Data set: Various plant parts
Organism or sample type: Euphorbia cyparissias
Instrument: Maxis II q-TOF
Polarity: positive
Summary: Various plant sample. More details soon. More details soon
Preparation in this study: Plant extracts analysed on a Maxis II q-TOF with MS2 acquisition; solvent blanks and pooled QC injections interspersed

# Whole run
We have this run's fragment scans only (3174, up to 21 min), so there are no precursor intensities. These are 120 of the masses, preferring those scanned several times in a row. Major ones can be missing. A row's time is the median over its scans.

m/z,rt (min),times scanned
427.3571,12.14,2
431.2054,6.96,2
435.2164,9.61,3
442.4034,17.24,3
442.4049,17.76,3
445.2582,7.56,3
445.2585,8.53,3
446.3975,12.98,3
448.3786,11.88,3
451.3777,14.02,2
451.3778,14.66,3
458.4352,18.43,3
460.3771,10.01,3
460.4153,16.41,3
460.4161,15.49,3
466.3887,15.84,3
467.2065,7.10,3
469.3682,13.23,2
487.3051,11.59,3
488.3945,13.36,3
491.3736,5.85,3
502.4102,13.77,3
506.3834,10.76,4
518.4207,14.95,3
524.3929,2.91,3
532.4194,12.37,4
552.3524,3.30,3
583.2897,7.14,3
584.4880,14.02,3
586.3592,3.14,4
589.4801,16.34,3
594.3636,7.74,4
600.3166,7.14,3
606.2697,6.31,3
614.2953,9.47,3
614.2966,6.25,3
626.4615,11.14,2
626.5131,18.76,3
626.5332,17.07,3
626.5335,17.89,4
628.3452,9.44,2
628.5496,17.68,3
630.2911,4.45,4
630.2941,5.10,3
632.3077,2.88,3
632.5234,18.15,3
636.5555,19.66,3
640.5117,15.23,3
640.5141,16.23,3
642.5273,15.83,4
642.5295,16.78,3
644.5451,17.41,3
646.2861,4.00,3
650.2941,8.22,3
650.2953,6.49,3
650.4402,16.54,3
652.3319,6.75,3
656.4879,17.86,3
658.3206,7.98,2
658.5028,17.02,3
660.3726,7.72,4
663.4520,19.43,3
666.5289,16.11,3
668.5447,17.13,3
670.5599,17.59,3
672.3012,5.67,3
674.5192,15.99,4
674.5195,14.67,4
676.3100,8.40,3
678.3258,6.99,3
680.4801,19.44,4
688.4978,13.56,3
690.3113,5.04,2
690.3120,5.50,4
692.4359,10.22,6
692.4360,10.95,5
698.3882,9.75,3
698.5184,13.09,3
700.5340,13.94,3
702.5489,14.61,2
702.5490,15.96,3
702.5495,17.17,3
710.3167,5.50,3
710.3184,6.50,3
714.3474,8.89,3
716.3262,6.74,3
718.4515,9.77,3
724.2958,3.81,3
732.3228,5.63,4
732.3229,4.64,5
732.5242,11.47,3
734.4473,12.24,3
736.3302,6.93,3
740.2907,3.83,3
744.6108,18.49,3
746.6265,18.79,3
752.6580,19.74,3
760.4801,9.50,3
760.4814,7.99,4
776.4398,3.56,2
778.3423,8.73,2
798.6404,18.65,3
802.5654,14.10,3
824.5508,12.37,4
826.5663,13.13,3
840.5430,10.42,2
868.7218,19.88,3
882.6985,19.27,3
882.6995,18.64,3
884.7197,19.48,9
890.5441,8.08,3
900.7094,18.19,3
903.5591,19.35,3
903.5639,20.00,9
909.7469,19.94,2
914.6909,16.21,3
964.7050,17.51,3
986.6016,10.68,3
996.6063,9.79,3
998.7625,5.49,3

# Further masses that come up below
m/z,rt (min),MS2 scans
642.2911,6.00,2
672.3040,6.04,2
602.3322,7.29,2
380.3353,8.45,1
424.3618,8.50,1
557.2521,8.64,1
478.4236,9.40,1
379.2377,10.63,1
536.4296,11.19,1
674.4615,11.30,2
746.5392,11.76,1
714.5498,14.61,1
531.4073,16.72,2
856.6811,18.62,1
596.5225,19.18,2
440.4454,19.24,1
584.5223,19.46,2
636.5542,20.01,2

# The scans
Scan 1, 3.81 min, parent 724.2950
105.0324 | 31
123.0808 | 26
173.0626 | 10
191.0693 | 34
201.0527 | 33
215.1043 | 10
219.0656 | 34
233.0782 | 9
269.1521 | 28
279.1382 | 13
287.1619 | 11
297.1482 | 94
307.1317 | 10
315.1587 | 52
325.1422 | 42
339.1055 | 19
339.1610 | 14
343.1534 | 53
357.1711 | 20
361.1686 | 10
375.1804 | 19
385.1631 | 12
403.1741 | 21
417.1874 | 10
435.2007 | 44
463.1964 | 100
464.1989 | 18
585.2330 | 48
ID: Tentatively C=C1C(OC(=O)c2ccccc2)C(O)C(=O)C(C)(C)C=CC(C)C(=O)C2(OC(C)=O)C(C1OC(=O)c1ccccc1)C(OC(C)=O)C(C)(O)C2O or a related isomer (C38H42O13, [M+NH4]+).
Fragment ions: 585.2330: C31H37O11+ | 463.1964: C24H31O9+ | 435.2007: C23H31O8+ | 417.1874: C23H29O7+ | 403.1741: C22H27O7+ | 385.1631: C22H25O6+ | 375.1804: C21H27O6+ | 361.1686: C13H29O11+ | 343.1534: C20H23O5+ | 339.1055: C16H19O8+ | 325.1422: C20H21O4+ | 315.1587: C19H23O4+ | 307.1317: C20H19O3+ | 297.1482: C19H21O3+ | 287.1619: C18H23O3+ | 279.1382: C19H19O2+ | 269.1521: C18H21O2+ | 233.0782: C13H13O4+ | 219.0656: C12H11O4+ | 215.1043: C14H15O2+ | 201.0527: C12H9O3+ | 191.0693: C11H11O3+ | 123.0808: C8H11O+ | 105.0324: C7H5O+
Possible structures for C38H42O13 [M+NH4]+ (probability): C=C1C(OC(=O)c2ccccc2)C(O)C(=O)C(C)(C)C=CC(C)C(=O)C2(OC(C)=O)C(C1OC(=O)c1ccccc1)C(OC(C)=O)C(C)(O)C2O, p=0.27 | something else, p=0.73

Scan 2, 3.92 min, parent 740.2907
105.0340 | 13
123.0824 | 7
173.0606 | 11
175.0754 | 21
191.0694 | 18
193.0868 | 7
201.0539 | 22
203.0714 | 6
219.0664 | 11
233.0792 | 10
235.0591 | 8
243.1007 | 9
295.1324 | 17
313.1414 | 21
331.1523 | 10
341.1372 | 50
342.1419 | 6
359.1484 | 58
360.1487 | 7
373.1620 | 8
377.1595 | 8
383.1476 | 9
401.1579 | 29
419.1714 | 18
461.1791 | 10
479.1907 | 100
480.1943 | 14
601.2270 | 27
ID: [M+NH4]+ of C38H42O14. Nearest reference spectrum Kansuinine B, C=C1C(OC(=O)c2ccccc2)C(O)C(=O)C(C)(C)C2OC2C(C)C(=O)C2(OC(C)=O)C(C1OC(=O)c1ccccc1)C(OC(C)=O)C(C)(O)C2O; the fit is partial, so an isomer is as likely. Belongs to Carboxylic acids and derivatives.
Fragment ions: 479.1907: C24H31O10+ | 401.1579: C22H25O7+ | 359.1484: C20H23O6+ | 341.1372: C20H21O5+ | 313.1414: C19H21O4+ | 295.1324: C19H19O3+ | 219.0664: C12H11O4+ | 201.0539: C12H9O3+ | 191.0694: C11H11O3+ | 175.0754: C11H11O2+ | 105.0340: C7H5O+

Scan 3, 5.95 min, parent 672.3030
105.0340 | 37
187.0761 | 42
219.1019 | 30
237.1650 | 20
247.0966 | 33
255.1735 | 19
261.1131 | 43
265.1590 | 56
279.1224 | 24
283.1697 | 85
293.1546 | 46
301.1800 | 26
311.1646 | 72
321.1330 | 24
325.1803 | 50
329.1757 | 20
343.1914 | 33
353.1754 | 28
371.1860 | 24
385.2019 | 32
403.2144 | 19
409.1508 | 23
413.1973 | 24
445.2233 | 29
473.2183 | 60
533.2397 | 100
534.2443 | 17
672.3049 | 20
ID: Tentatively C=C1C(OC(C)=O)C(OC(C)=O)C(=O)C(C)(C)C=CC(C)C(=O)C2(OC(C)=O)CC(C)C(OC(C)=O)C2C1OC(=O)c1ccccc1 or a related isomer (C35H42O12, [M+NH4]+). Likely class: Prenol lipids.
Fragment ions: 672.3049: C35H46NO12+ precursor | 533.2397: C28H37O10+ | 473.2183: C26H33O8+ | 409.1508: C20H25O9+ | 353.1754: C22H25O4+ | 343.1914: C21H27O4+ | 329.1757: C20H25O4+ | 325.1803: C21H25O3+ | 321.1330: C17H21O6+ | 311.1646: C20H23O3+ | 301.1800: C19H25O3+ | 293.1546: C20H21O2+ | 283.1697: C19H23O2+ | 279.1224: C15H19O5+ | 265.1590: C19H21O+ | 261.1131: C15H17O4+ | 255.1735: C18H23O+ | 247.0966: C14H15O4+ | 237.1650: C18H21+ | 219.1019: C13H15O3+ | 187.0761: C12H11O2+ | 105.0340: C7H5O+

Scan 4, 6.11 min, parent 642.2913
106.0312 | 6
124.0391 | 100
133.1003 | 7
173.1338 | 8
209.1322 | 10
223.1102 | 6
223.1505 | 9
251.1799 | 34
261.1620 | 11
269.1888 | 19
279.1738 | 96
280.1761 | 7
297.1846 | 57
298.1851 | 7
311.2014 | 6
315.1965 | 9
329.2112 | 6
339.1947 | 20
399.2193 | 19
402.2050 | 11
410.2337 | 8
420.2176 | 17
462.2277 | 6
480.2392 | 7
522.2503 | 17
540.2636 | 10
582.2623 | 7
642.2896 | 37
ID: Tentatively C=C1C(OC(C)=O)CC(OC(=O)c2cccnc2)C(C)(C)C=CC(C)C(=O)C2(OC(C)=O)CC(C)C(OC(C)=O)C2C1OC(C)=O or a related isomer (C34H43NO11, [M+H]+). Likely class: Prenol lipids.
Fragment ions: 642.2896: C34H44NO11+ precursor | 582.2623: C32H40NO9+ | 540.2636: C30H38NO8+ | 522.2503: C30H36NO7+ | 480.2392: C28H34NO6+ | 462.2277: C28H32NO5+ | 402.2050: C26H28NO3+ | 339.1947: C22H27O3+ | 329.2112: C21H29O3+ | 315.1965: C20H27O3+ | 311.2014: C21H27O2+ | 297.1846: C20H25O2+ | 279.1738: C20H23O+ | 269.1888: C19H25O+ | 261.1620: C20H21+ | 251.1799: C19H23+ | 223.1102: C16H15O+ | 209.1322: C16H17+ | 173.1338: C13H17+ | 124.0391: C6H6NO2+
Possible structures for C34H43NO11 [M+H]+ (probability): C=C1C(OC(C)=O)CC(OC(=O)c2cccnc2)C(C)(C)C=CC(C)C(=O)C2(OC(C)=O)CC(C)C(OC(C)=O)C2C1OC(C)=O, p=0.27 | C=C1CC(OC(C)=O)C(OC(=O)c2cccnc2)C(C)(C)C=CC(C)C(=O)C2(OC(C)=O)CC(C)C(OC(C)=O)C2C1OC(C)=O, p=0.07 | something else, p=0.66

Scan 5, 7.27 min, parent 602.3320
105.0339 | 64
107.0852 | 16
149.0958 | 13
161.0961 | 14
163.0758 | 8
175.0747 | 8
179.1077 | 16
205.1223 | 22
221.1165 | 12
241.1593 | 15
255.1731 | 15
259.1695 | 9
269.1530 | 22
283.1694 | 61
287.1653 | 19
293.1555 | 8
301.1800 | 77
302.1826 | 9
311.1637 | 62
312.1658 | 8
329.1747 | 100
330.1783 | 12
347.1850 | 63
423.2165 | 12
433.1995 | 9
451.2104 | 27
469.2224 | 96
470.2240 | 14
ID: Tentatively C=C1CC2(O)C(=O)C(C)(C)CC2C(C)(O)C(=O)C2(O)CC(C)C(OC(=O)c3ccccc3)C2C1OC(=O)C(C)C(C)C or a related isomer (C33H44O9, [M+NH4]+).
Fragment ions: 469.2224: C27H33O7+ | 423.2165: C26H31O5+ | 347.1850: C20H27O5+ | 329.1747: C20H25O4+ | 311.1637: C20H23O3+ | 301.1800: C19H25O3+ | 287.1653: C18H23O3+ | 283.1694: C19H23O2+ | 269.1530: C18H21O2+ | 259.1695: C17H23O2+ | 255.1731: C18H23O+ | 241.1593: C17H21O+ | 221.1165: C13H17O3+ | 205.1223: C13H17O2+ | 179.1077: C11H15O2+ | 175.0747: C11H11O2+ | 163.0758: C10H11O2+ | 161.0961: C11H13O+ | 149.0958: C10H13O+ | 107.0852: C8H11+ | 105.0339: C7H5O+
Possible structures for C33H44O9 [M+NH4]+ (probability): C=C1CC2(O)C(=O)C(C)(C)CC2C(C)(O)C(=O)C2(O)CC(C)C(OC(=O)c3ccccc3)C2C1OC(=O)C(C)C(C)C, p=0.16 | something else, p=0.84

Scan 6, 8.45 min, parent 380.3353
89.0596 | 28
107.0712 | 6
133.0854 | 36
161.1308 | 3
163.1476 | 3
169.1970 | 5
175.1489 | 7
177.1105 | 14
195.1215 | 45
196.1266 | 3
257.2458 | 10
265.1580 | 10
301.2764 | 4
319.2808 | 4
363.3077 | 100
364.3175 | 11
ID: [M+NH4]+ of C20H42O5: 3,6,9,12-Tetraoxatetracosan-1-ol, CCCCCCCCCCCCOCCOCCOCCOCCO, or an isomer much like it. Likely class: Organooxygen compounds.
Fragment ions: 363.3077: C20H43O5+ | 195.1215: C8H19O5+ | 175.1489: C13H19+ | 107.0712: C4H11O3+
Possible structures for C20H42O5 [M+NH4]+ (probability): 3,6,9,12-Tetraoxatetracosan-1-ol, CCCCCCCCCCCCOCCOCCOCCOCCO, p=0.41 | something else, p=0.59

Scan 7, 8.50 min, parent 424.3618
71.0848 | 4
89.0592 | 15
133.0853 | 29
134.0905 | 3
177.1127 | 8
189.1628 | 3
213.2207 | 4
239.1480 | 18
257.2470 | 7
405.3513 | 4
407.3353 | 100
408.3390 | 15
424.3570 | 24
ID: [M+NH4]+ of C22H46O6; probably Laureth-5, CCCCCCCCCCCCOCCOCCOCCOCCOCCO or a near isomer. Likely class: Organooxygen compounds.
Fragment ions: 407.3353: C22H47O6+ | 239.1480: C10H23O6+
Possible structures for C22H46O6 [M+NH4]+ (probability): Laureth-5, CCCCCCCCCCCCOCCOCCOCCOCCOCCO, p=0.39 | CCCCCCCCC(C)CCOCCOCCOCCOCCOCCO, p=0.03 | something else, p=0.58

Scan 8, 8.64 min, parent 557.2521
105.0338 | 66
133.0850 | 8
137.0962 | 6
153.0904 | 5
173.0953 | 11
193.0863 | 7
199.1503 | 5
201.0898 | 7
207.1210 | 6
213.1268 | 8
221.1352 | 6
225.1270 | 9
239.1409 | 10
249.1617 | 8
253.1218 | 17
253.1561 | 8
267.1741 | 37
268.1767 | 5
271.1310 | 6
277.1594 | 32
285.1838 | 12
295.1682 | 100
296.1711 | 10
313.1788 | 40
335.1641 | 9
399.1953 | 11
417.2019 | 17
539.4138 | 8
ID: Tentatively Ingenol 3,20-dibenzoate, CC1=CC23C(=O)C(C=C(COC(=O)c4ccccc4)C(O)C2(O)C1OC(=O)c1ccccc1)C1C(CC3C)C1(C)C or a related isomer (C34H36O7, [M+H]+). Likely class: Prenol lipids.
Fragment ions: 417.2019: C27H29O4+ | 399.1953: C27H27O3+ | 335.1641: C22H23O3+ | 313.1788: C20H25O3+ | 295.1682: C20H23O2+ | 285.1838: C19H25O2+ | 277.1594: C20H21O+ | 271.1310: C17H19O3+ | 267.1741: C19H23O+ | 253.1561: C18H21O+ | 253.1218: C17H17O2+ | 249.1617: C19H21+ | 239.1409: C17H19O+ | 225.1270: C16H17O+ | 213.1268: C15H17O+ | 207.1210: C9H19O5+ | 201.0898: C13H13O2+ | 193.0863: C11H13O3+ | 173.0953: C12H13O+ | 153.0904: C9H13O2+ | 137.0962: C9H13O+ | 105.0338: C7H5O+
Possible structures for C34H36O7 [M+H]+ (probability): Ingenol 3,20-dibenzoate, CC1=CC23C(=O)C(C=C(COC(=O)c4ccccc4)C(O)C2(O)C1OC(=O)c1ccccc1)C1C(CC3C)C1(C)C, p=0.11 | something else, p=0.89

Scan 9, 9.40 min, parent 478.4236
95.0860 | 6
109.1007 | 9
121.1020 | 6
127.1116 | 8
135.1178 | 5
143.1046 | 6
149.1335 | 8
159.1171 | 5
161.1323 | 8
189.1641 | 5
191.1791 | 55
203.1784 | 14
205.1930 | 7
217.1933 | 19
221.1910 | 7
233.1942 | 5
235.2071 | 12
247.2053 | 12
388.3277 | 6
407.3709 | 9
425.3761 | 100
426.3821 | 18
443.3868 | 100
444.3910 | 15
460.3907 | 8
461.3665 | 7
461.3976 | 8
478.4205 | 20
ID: Tentatively Cabraleadiol, CC(C)(O)C1CCC(C)(C2CCC3(C)C2CCC2C4(C)CCC(O)C(C)(C)C4CCC23C)O1 or a related isomer (C30H52O3, [M+NH4]+).
Fragment ions: 478.4205: C30H56NO3+ precursor | 461.3976: C30H53O3+ | 443.3868: C30H51O2+ | 425.3761: C30H49O+ | 407.3709: C30H47+ | 247.2053: C17H27O+ | 235.2071: C16H27O+ | 221.1910: C15H25O+ | 217.1933: C16H25+ | 205.1930: C15H25+ | 203.1784: C15H23+ | 191.1791: C14H23+ | 189.1641: C14H21+ | 161.1323: C12H17+ | 159.1171: C12H15+ | 149.1335: C11H17+ | 143.1046: C8H15O2+ | 135.1178: C10H15+ | 127.1116: C8H15O+ | 109.1007: C8H13+ | 95.0860: C7H11+
Possible structures for C30H52O3 [M+NH4]+ (probability): Cabraleadiol, CC(C)(O)C1CCC(C)(C2CCC3(C)C2CCC2C4(C)CCC(O)C(C)(C)C4CCC23C)O1, p=0.18 | C=C(CCC(O)C(C)(C)O)C1CCC2(C)C1CCC1C3(C)CCC(O)C(C)(C)C3CCC12C, p=0.04 | Protopanaxadiol, CC(C)=CCCC(C)(O)C1CCC2(C)C1C(O)CC1C3(C)CCC(O)C(C)(C)C3CCC12C, p=0.03 | something else, p=0.75

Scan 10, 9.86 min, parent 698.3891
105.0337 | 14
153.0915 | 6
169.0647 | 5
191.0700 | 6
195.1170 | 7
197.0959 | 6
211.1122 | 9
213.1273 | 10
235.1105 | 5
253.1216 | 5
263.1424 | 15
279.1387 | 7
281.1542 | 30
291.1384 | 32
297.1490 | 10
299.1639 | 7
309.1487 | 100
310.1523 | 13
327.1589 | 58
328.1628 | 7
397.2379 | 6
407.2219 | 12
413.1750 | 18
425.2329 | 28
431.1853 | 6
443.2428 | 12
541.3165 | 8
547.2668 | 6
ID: Tentatively CC1=CC23C(=O)C(C=C(CO)C(O)C2(O)C1OC(=O)C(C)C(C)C)C1C(C)(COC(=O)c2ccccc2)C1(OC(=O)C(C)C(C)C)CC3C or a related isomer (C39H52O10, [M+NH4]+). Likely class: Prenol lipids.
Fragment ions: 541.3165: C32H45O7+ | 443.2428: C26H35O6+ | 431.1853: C20H31O10+ | 413.1750: C20H29O9+ | 327.1589: C20H23O4+ | 309.1487: C20H21O3+ | 299.1639: C19H23O3+ | 297.1490: C19H21O3+ | 291.1384: C20H19O2+ | 281.1542: C19H21O2+ | 279.1387: C19H19O2+ | 263.1424: C19H19O+ | 253.1216: C17H17O2+ | 235.1105: C17H15O+ | 213.1273: C15H17O+ | 211.1122: C15H15O+ | 197.0959: C14H13O+ | 195.1170: C15H15+ | 191.0700: C11H11O3+ | 169.0647: C12H9O+ | 153.0915: C9H13O2+ | 105.0337: C7H5O+

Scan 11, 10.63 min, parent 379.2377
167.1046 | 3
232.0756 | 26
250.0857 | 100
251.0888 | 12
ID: [M+NH4]+ of C24H27NO2; best candidate, uncertain: Octocrylene, CCCCC(CC)COC(=O)C(C#N)=C(c1ccccc1)c1ccccc1. Likely class: Benzene and substituted derivatives.
Fragment ions: 250.0857: C16H12NO2+
Possible structures for C24H27NO2 [M+NH4]+ (probability): Octocrylene, CCCCC(CC)COC(=O)C(C#N)=C(c1ccccc1)c1ccccc1, p=0.64 | something else, p=0.36

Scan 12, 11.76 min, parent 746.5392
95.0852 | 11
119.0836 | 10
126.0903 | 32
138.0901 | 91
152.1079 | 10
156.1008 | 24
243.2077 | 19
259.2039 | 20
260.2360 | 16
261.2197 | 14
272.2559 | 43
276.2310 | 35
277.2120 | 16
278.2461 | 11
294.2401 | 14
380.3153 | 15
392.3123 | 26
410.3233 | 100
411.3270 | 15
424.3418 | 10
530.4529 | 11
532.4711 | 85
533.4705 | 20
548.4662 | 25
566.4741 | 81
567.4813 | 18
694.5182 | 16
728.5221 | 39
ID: Tentatively the lipid HexCer 34:2;O5 (C40H75NO11, [M+H]+).
Fragment ions: 728.5221: C40H74NO10+ | 567.4813: C38H63O3+ | 566.4741: C34H64NO5+ | 548.4662: C34H62NO4+ | 532.4711: C34H62NO3+ | 424.3418: C25H46NO4+ | 410.3233: C24H44NO4+ | 380.3153: C23H42NO3+ | 294.2401: C18H32NO2+ | 278.2461: C18H32NO+ | 276.2310: C18H30NO+ | 272.2559: C16H34NO2+ | 261.2197: C18H29O+ | 260.2360: C18H30N+ | 259.2039: C18H27O+ | 243.2077: C18H27+ | 156.1008: C8H14NO2+ | 152.1079: C9H14NO+ | 138.0901: C8H12NO+ | 126.0903: C7H12NO+ | 119.0836: C9H11+ | 95.0852: C7H11+

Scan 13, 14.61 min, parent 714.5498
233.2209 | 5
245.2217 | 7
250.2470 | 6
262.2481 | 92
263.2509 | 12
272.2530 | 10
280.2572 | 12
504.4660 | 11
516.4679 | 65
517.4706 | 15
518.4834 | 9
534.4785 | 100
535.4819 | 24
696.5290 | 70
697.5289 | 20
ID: Tentatively the lipid HexCer 34:2;O3 (C40H75NO9, [M+H]+).

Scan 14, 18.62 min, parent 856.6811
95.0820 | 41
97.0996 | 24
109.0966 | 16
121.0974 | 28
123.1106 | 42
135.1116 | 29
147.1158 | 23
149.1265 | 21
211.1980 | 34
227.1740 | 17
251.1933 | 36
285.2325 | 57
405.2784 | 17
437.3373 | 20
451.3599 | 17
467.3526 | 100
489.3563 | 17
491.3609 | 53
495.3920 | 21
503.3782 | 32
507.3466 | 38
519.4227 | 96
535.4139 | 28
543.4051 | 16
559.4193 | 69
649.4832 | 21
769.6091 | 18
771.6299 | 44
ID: Tentatively the lipid PA 46:3 (C49H91O8P, [M+NH4]+).
Fragment ions: 771.6299: C45H88O7P+ | 769.6091: C45H86O7P+ | 649.4832: C35H70O8P+ | 543.4051: C27H60O8P+ | 507.3466: C26H52O7P+ | 147.1158: C11H15+ | 97.0996: C7H13+

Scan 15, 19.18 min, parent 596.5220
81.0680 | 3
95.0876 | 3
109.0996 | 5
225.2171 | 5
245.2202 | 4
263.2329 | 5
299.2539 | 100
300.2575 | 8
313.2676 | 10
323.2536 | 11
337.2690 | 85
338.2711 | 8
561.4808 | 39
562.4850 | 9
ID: Lipid: DG 15:0_18:2 (C36H66O5, [M+NH4]+).
Fragment ions: 561.4808: C36H65O4+ | 337.2690: C21H37O3+ | 323.2536: C20H35O3+ | 299.2539: C18H35O3+ | 109.0996: C8H13+

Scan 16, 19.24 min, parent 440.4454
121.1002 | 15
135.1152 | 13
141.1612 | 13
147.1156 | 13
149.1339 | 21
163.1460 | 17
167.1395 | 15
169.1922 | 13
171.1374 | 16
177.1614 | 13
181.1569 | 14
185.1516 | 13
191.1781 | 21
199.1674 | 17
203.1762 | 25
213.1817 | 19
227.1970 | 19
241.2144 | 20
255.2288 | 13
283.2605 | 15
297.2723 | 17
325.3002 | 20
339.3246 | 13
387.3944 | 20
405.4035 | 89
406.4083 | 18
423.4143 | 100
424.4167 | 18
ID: Probably FA 28:1, C28H54O2, as [M+NH4]+.
Fragment ions: 423.4143: C28H55O2+ | 405.4035: C28H53O+ | 387.3944: C28H51+ | 339.3246: C22H43O2+ | 283.2605: C18H35O2+ | 255.2288: C16H31O2+ | 241.2144: C15H29O2+ | 199.1674: C12H23O2+ | 191.1781: C14H23+ | 185.1516: C11H21O2+ | 181.1569: C12H21O+ | 177.1614: C13H21+ | 171.1374: C10H19O2+ | 163.1460: C12H19+ | 149.1339: C11H17+ | 147.1156: C11H15+ | 135.1152: C10H15+

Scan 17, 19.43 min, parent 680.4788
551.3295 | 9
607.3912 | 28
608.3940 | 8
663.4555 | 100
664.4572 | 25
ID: [M+NH4]+ of C42H63O4P; best candidate, uncertain: Tris(2,4-di-tert-butylphenyl)phosphate, CC(C)(C)c1ccc(OP(=O)(Oc2ccc(C(C)(C)C)cc2C(C)(C)C)Oc2ccc(C(C)(C)C)cc2C(C)(C)C)c(C(C)(C)C)c1. A better scan would help confirm this.
Fragment ions: 663.4555: C42H64O4P+ | 607.3912: C38H56O4P+ | 551.3295: C34H48O4P+
Possible structures for C42H63O4P [M+NH4]+ (probability): Tris(2,4-di-tert-butylphenyl)phosphate, CC(C)(C)c1ccc(OP(=O)(Oc2ccc(C(C)(C)C)cc2C(C)(C)C)Oc2ccc(C(C)(C)C)cc2C(C)(C)C)c(C(C)(C)C)c1, p=0.69 | something else, p=0.31

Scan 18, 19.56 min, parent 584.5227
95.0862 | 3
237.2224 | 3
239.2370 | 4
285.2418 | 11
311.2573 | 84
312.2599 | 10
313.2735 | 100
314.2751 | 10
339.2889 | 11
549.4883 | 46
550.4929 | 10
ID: [M+NH4]+ of DG 16:0_16:1, C35H66O5 (rule-based lipid annotation).
Fragment ions: 549.4883: C35H65O4+ | 339.2889: C21H39O3+ | 313.2735: C19H37O3+ | 311.2573: C19H35O3+ | 285.2418: C17H33O3+ | 239.2370: C16H31O+

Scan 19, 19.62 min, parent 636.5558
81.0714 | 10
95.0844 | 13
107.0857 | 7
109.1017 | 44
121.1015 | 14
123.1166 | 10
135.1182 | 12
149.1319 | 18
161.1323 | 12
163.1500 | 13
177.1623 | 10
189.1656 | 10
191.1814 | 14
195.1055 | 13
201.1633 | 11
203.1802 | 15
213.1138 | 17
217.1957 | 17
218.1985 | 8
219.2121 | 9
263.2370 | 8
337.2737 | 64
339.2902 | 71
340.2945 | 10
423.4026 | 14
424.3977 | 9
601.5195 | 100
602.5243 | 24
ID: DG 18:1_18:2, C39H70O5, [M+NH4]+; diacylglycerol by its class-specific fragments.
Fragment ions: 601.5195: C39H69O4+ | 339.2902: C21H39O3+ | 337.2737: C21H37O3+ | 263.2370: C18H31O+ | 219.2121: C16H27+ | 217.1957: C16H25+ | 203.1802: C15H23+ | 201.1633: C15H21+ | 189.1656: C14H21+ | 177.1623: C13H21+ | 161.1323: C12H17+ | 149.1319: C11H17+ | 135.1182: C10H15+ | 123.1166: C9H15+ | 109.1017: C8H13+ | 107.0857: C8H11+ | 95.0844: C7H11+ | 81.0714: C6H9+

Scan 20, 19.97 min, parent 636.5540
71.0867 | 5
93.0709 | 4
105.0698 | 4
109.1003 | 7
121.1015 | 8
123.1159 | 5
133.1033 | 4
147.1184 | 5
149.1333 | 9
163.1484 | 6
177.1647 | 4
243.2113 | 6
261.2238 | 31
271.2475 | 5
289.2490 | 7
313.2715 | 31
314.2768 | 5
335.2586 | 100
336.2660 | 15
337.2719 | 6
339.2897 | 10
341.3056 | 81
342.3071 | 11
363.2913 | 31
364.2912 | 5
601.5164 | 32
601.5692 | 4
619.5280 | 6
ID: diacylglycerol; DG 36:3; C39H70O5; [M+NH4]+.
Fragment ions: 619.5280: C39H71O5+ | 601.5164: C39H69O4+ | 363.2913: C23H39O3+ | 341.3056: C21H41O3+ | 339.2897: C21H39O3+ | 336.2660: C24H34N+ | 335.2586: C21H35O3+ | 313.2715: C19H37O3+ | 289.2490: C20H33O+ | 261.2238: C18H29O+ | 243.2113: C18H27+ | 177.1647: C13H21+ | 163.1484: C12H19+ | 149.1333: C11H17+ | 147.1184: C11H15+ | 123.1159: C9H15+ | 109.1003: C8H13+ | 105.0698: C8H9+ | 93.0709: C7H9+ | 71.0867: C5H11+

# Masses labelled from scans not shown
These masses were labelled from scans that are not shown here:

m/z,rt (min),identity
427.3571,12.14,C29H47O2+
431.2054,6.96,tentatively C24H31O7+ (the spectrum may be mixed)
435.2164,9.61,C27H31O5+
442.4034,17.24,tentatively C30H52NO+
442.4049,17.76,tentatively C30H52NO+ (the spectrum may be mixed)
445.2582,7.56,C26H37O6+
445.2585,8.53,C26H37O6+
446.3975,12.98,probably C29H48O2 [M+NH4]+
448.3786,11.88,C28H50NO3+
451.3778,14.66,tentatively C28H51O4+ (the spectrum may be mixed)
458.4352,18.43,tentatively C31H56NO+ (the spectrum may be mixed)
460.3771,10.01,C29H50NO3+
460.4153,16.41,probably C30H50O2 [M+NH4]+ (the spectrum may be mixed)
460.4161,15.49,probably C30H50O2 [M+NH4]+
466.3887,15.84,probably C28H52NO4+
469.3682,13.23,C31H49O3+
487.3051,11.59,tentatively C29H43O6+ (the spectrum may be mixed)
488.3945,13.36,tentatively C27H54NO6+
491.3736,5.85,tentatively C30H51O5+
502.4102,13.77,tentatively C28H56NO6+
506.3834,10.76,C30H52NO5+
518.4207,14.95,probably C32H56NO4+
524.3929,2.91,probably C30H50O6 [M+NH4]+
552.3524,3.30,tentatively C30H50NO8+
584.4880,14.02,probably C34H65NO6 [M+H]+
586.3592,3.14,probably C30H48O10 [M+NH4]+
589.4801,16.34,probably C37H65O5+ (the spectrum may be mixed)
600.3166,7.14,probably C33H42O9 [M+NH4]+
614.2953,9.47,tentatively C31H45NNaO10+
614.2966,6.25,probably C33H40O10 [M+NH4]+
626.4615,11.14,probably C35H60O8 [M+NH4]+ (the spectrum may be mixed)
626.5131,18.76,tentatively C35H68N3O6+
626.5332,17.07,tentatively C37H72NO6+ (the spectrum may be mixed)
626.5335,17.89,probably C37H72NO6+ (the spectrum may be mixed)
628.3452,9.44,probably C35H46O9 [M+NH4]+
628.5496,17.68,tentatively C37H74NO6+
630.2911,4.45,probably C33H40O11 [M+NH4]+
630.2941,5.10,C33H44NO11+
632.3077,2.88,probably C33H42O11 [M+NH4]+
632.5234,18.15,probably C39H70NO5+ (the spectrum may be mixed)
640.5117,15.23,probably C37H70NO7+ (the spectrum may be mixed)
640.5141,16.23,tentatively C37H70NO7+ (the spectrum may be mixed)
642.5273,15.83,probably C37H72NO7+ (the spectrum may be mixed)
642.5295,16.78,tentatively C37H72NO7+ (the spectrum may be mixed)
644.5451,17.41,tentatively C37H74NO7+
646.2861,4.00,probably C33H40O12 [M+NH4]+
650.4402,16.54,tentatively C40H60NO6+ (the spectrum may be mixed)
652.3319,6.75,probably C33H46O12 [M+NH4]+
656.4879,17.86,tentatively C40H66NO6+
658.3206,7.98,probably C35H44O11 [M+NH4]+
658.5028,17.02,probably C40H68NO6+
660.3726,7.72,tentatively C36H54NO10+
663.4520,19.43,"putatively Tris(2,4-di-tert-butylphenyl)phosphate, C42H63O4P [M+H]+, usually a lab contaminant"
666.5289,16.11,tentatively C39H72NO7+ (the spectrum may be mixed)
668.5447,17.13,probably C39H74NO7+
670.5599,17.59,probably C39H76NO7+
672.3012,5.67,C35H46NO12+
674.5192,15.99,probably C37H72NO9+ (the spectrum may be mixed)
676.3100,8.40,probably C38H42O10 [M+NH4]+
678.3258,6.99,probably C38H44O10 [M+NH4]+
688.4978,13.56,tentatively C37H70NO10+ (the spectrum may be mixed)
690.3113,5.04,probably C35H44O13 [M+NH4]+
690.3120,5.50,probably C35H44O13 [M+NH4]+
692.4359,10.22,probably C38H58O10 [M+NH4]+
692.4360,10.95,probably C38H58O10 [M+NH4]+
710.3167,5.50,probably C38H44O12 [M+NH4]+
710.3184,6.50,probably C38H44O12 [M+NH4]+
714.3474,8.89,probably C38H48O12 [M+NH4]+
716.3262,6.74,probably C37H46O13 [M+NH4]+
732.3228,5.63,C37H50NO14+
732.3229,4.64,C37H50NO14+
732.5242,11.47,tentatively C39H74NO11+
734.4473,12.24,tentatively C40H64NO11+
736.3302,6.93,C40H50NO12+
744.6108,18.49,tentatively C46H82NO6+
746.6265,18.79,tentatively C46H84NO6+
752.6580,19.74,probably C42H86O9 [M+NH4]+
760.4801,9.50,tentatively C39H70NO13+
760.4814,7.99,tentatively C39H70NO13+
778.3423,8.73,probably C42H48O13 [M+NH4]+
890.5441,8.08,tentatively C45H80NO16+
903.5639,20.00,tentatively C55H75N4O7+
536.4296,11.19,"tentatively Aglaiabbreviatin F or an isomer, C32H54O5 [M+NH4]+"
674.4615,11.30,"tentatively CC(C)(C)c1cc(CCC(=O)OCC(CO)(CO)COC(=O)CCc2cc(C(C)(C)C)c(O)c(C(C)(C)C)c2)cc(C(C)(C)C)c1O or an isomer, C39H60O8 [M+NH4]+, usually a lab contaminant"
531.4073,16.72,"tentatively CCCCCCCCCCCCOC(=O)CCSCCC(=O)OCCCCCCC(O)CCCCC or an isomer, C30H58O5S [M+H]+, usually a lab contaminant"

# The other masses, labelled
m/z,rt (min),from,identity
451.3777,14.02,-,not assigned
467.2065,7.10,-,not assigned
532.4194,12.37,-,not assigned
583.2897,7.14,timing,probably [M+H]+ of the molecule that gives 600.3166 (C33H42O9)
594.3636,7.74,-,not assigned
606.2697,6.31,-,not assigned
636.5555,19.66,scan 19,"DG 18:1_18:2, C39H70O5 [M+NH4]+"
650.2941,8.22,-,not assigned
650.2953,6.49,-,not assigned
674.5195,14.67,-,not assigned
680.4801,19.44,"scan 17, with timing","probably [M+NH4]+ of the molecule that gives 663.4520 (putatively Tris(2,4-di-tert-butylphenyl)phosphate), usually a lab contaminant"
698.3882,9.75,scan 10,"tentatively CC1=CC23C(=O)C(C=C(CO)C(O)C2(O)C1OC(=O)C(C)C(C)C)C1C(C)(COC(=O)c2ccccc2)C1(OC(=O)C(C)C(C)C)CC3C or an isomer, C39H52O10 [M+NH4]+"
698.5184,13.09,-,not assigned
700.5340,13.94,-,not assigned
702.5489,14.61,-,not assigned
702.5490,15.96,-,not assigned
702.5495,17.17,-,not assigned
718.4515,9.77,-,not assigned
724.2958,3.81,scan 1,"tentatively C=C1C(OC(=O)c2ccccc2)C(O)C(=O)C(C)(C)C=CC(C)C(=O)C2(OC(C)=O)C(C1OC(=O)c1ccccc1)C(OC(C)=O)C(C)(O)C2O or an isomer, C38H42O13 [M+NH4]+"
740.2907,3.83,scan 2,"tentatively Kansuinine B or an isomer, C38H42O14 [M+NH4]+"
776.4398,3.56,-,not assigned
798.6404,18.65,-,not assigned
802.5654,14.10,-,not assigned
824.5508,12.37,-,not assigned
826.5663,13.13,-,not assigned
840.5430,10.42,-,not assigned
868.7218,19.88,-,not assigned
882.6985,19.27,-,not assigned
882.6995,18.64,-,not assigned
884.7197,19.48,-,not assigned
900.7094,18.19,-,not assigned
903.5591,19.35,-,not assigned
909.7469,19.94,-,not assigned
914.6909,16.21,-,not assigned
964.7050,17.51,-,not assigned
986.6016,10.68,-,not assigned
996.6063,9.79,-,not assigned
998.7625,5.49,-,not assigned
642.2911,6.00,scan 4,"tentatively C=C1C(OC(C)=O)CC(OC(=O)c2cccnc2)C(C)(C)C=CC(C)C(=O)C2(OC(C)=O)CC(C)C(OC(C)=O)C2C1OC(C)=O or an isomer, C34H43NO11 [M+H]+"
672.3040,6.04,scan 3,"tentatively C=C1C(OC(C)=O)C(OC(C)=O)C(=O)C(C)(C)C=CC(C)C(=O)C2(OC(C)=O)CC(C)C(OC(C)=O)C2C1OC(=O)c1ccccc1 or an isomer, C35H42O12 [M+NH4]+"
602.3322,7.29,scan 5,"tentatively C=C1CC2(O)C(=O)C(C)(C)CC2C(C)(O)C(=O)C2(O)CC(C)C(OC(=O)c3ccccc3)C2C1OC(=O)C(C)C(C)C or an isomer, C33H44O9 [M+NH4]+"
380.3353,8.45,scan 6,"3,6,9,12-Tetraoxatetracosan-1-ol or an isomer, C20H42O5 [M+NH4]+, usually a lab contaminant"
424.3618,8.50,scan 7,"likely Laureth-5 or an isomer, C22H46O6 [M+NH4]+, usually a lab contaminant"
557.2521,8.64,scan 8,"tentatively Ingenol 3,20-dibenzoate or an isomer, C34H36O7 [M+H]+"
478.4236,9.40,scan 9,"tentatively Cabraleadiol or an isomer, C30H52O3 [M+NH4]+"
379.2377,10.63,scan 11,"tentatively Octocrylene, C24H27NO2 [M+NH4]+, usually a lab contaminant"
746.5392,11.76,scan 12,"tentatively HexCer 34:2;O5, C40H75NO11 [M+H]+"
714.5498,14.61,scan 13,"tentatively HexCer 34:2;O3, C40H75NO9 [M+H]+"
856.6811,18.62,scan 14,"tentatively PA 46:3, C49H91O8P [M+NH4]+"
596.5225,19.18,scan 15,"DG 15:0_18:2, C36H66O5 [M+NH4]+"
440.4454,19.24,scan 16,"likely FA 28:1, C28H54O2 [M+NH4]+"
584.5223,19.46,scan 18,"DG 16:0_16:1, C35H66O5 [M+NH4]+"
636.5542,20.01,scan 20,"DG 36:3, C39H70O5 [M+NH4]+"

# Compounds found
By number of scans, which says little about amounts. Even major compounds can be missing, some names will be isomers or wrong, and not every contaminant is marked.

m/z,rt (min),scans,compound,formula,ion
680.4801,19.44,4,"putatively Tris(2,4-di-tert-butylphenyl)phosphate, usually a lab contaminant",C42H63O4P,probably [M+NH4]+
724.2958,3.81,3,tentatively C=C1C(OC(=O)c2ccccc2)C(O)C(=O)C(C)(C)C=CC(C)C(=O)C2(OC(C)=O)C(C1OC(=O)c1ccccc1)C(OC(C)=O)C(C)(O)C2O or an isomer,C38H42O13,[M+NH4]+
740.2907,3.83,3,tentatively Kansuinine B or an isomer,C38H42O14,[M+NH4]+
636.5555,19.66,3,DG 18:1_18:2,C39H70O5,[M+NH4]+
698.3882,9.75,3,tentatively CC1=CC23C(=O)C(C=C(CO)C(O)C2(O)C1OC(=O)C(C)C(C)C)C1C(C)(COC(=O)c2ccccc2)C1(OC(=O)C(C)C(C)C)CC3C or an isomer,C39H52O10,[M+NH4]+
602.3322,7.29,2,tentatively C=C1CC2(O)C(=O)C(C)(C)CC2C(C)(O)C(=O)C2(O)CC(C)C(OC(=O)c3ccccc3)C2C1OC(=O)C(C)C(C)C or an isomer,C33H44O9,[M+NH4]+
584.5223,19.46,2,DG 16:0_16:1,C35H66O5,[M+NH4]+
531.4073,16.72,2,"tentatively CCCCCCCCCCCCOC(=O)CCSCCC(=O)OCCCCCCC(O)CCCCC or an isomer, usually a lab contaminant",C30H58O5S,[M+H]+
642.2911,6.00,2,tentatively C=C1C(OC(C)=O)CC(OC(=O)c2cccnc2)C(C)(C)C=CC(C)C(=O)C2(OC(C)=O)CC(C)C(OC(C)=O)C2C1OC(C)=O or an isomer,C34H43NO11,[M+H]+
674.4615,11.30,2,"tentatively CC(C)(C)c1cc(CCC(=O)OCC(CO)(CO)COC(=O)CCc2cc(C(C)(C)C)c(O)c(C(C)(C)C)c2)cc(C(C)(C)C)c1O or an isomer, usually a lab contaminant",C39H60O8,[M+NH4]+
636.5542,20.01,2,DG 36:3,C39H70O5,[M+NH4]+
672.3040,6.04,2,tentatively C=C1C(OC(C)=O)C(OC(C)=O)C(=O)C(C)(C)C=CC(C)C(=O)C2(OC(C)=O)CC(C)C(OC(C)=O)C2C1OC(=O)c1ccccc1 or an isomer,C35H42O12,[M+NH4]+
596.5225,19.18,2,DG 15:0_18:2,C36H66O5,[M+NH4]+
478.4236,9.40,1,tentatively Cabraleadiol or an isomer,C30H52O3,[M+NH4]+
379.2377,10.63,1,"tentatively Octocrylene, usually a lab contaminant",C24H27NO2,[M+NH4]+
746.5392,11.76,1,tentatively HexCer 34:2;O5,C40H75NO11,[M+H]+
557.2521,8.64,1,"tentatively Ingenol 3,20-dibenzoate or an isomer",C34H36O7,[M+H]+
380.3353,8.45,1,"3,6,9,12-Tetraoxatetracosan-1-ol or an isomer, usually a lab contaminant",C20H42O5,[M+NH4]+
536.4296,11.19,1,tentatively Aglaiabbreviatin F or an isomer,C32H54O5,[M+NH4]+
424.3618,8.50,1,"likely Laureth-5 or an isomer, usually a lab contaminant",C22H46O6,[M+NH4]+
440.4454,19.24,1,likely FA 28:1,C28H54O2,[M+NH4]+
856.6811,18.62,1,tentatively PA 46:3,C49H91O8P,[M+NH4]+
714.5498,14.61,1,tentatively HexCer 34:2;O3,C40H75NO9,[M+H]+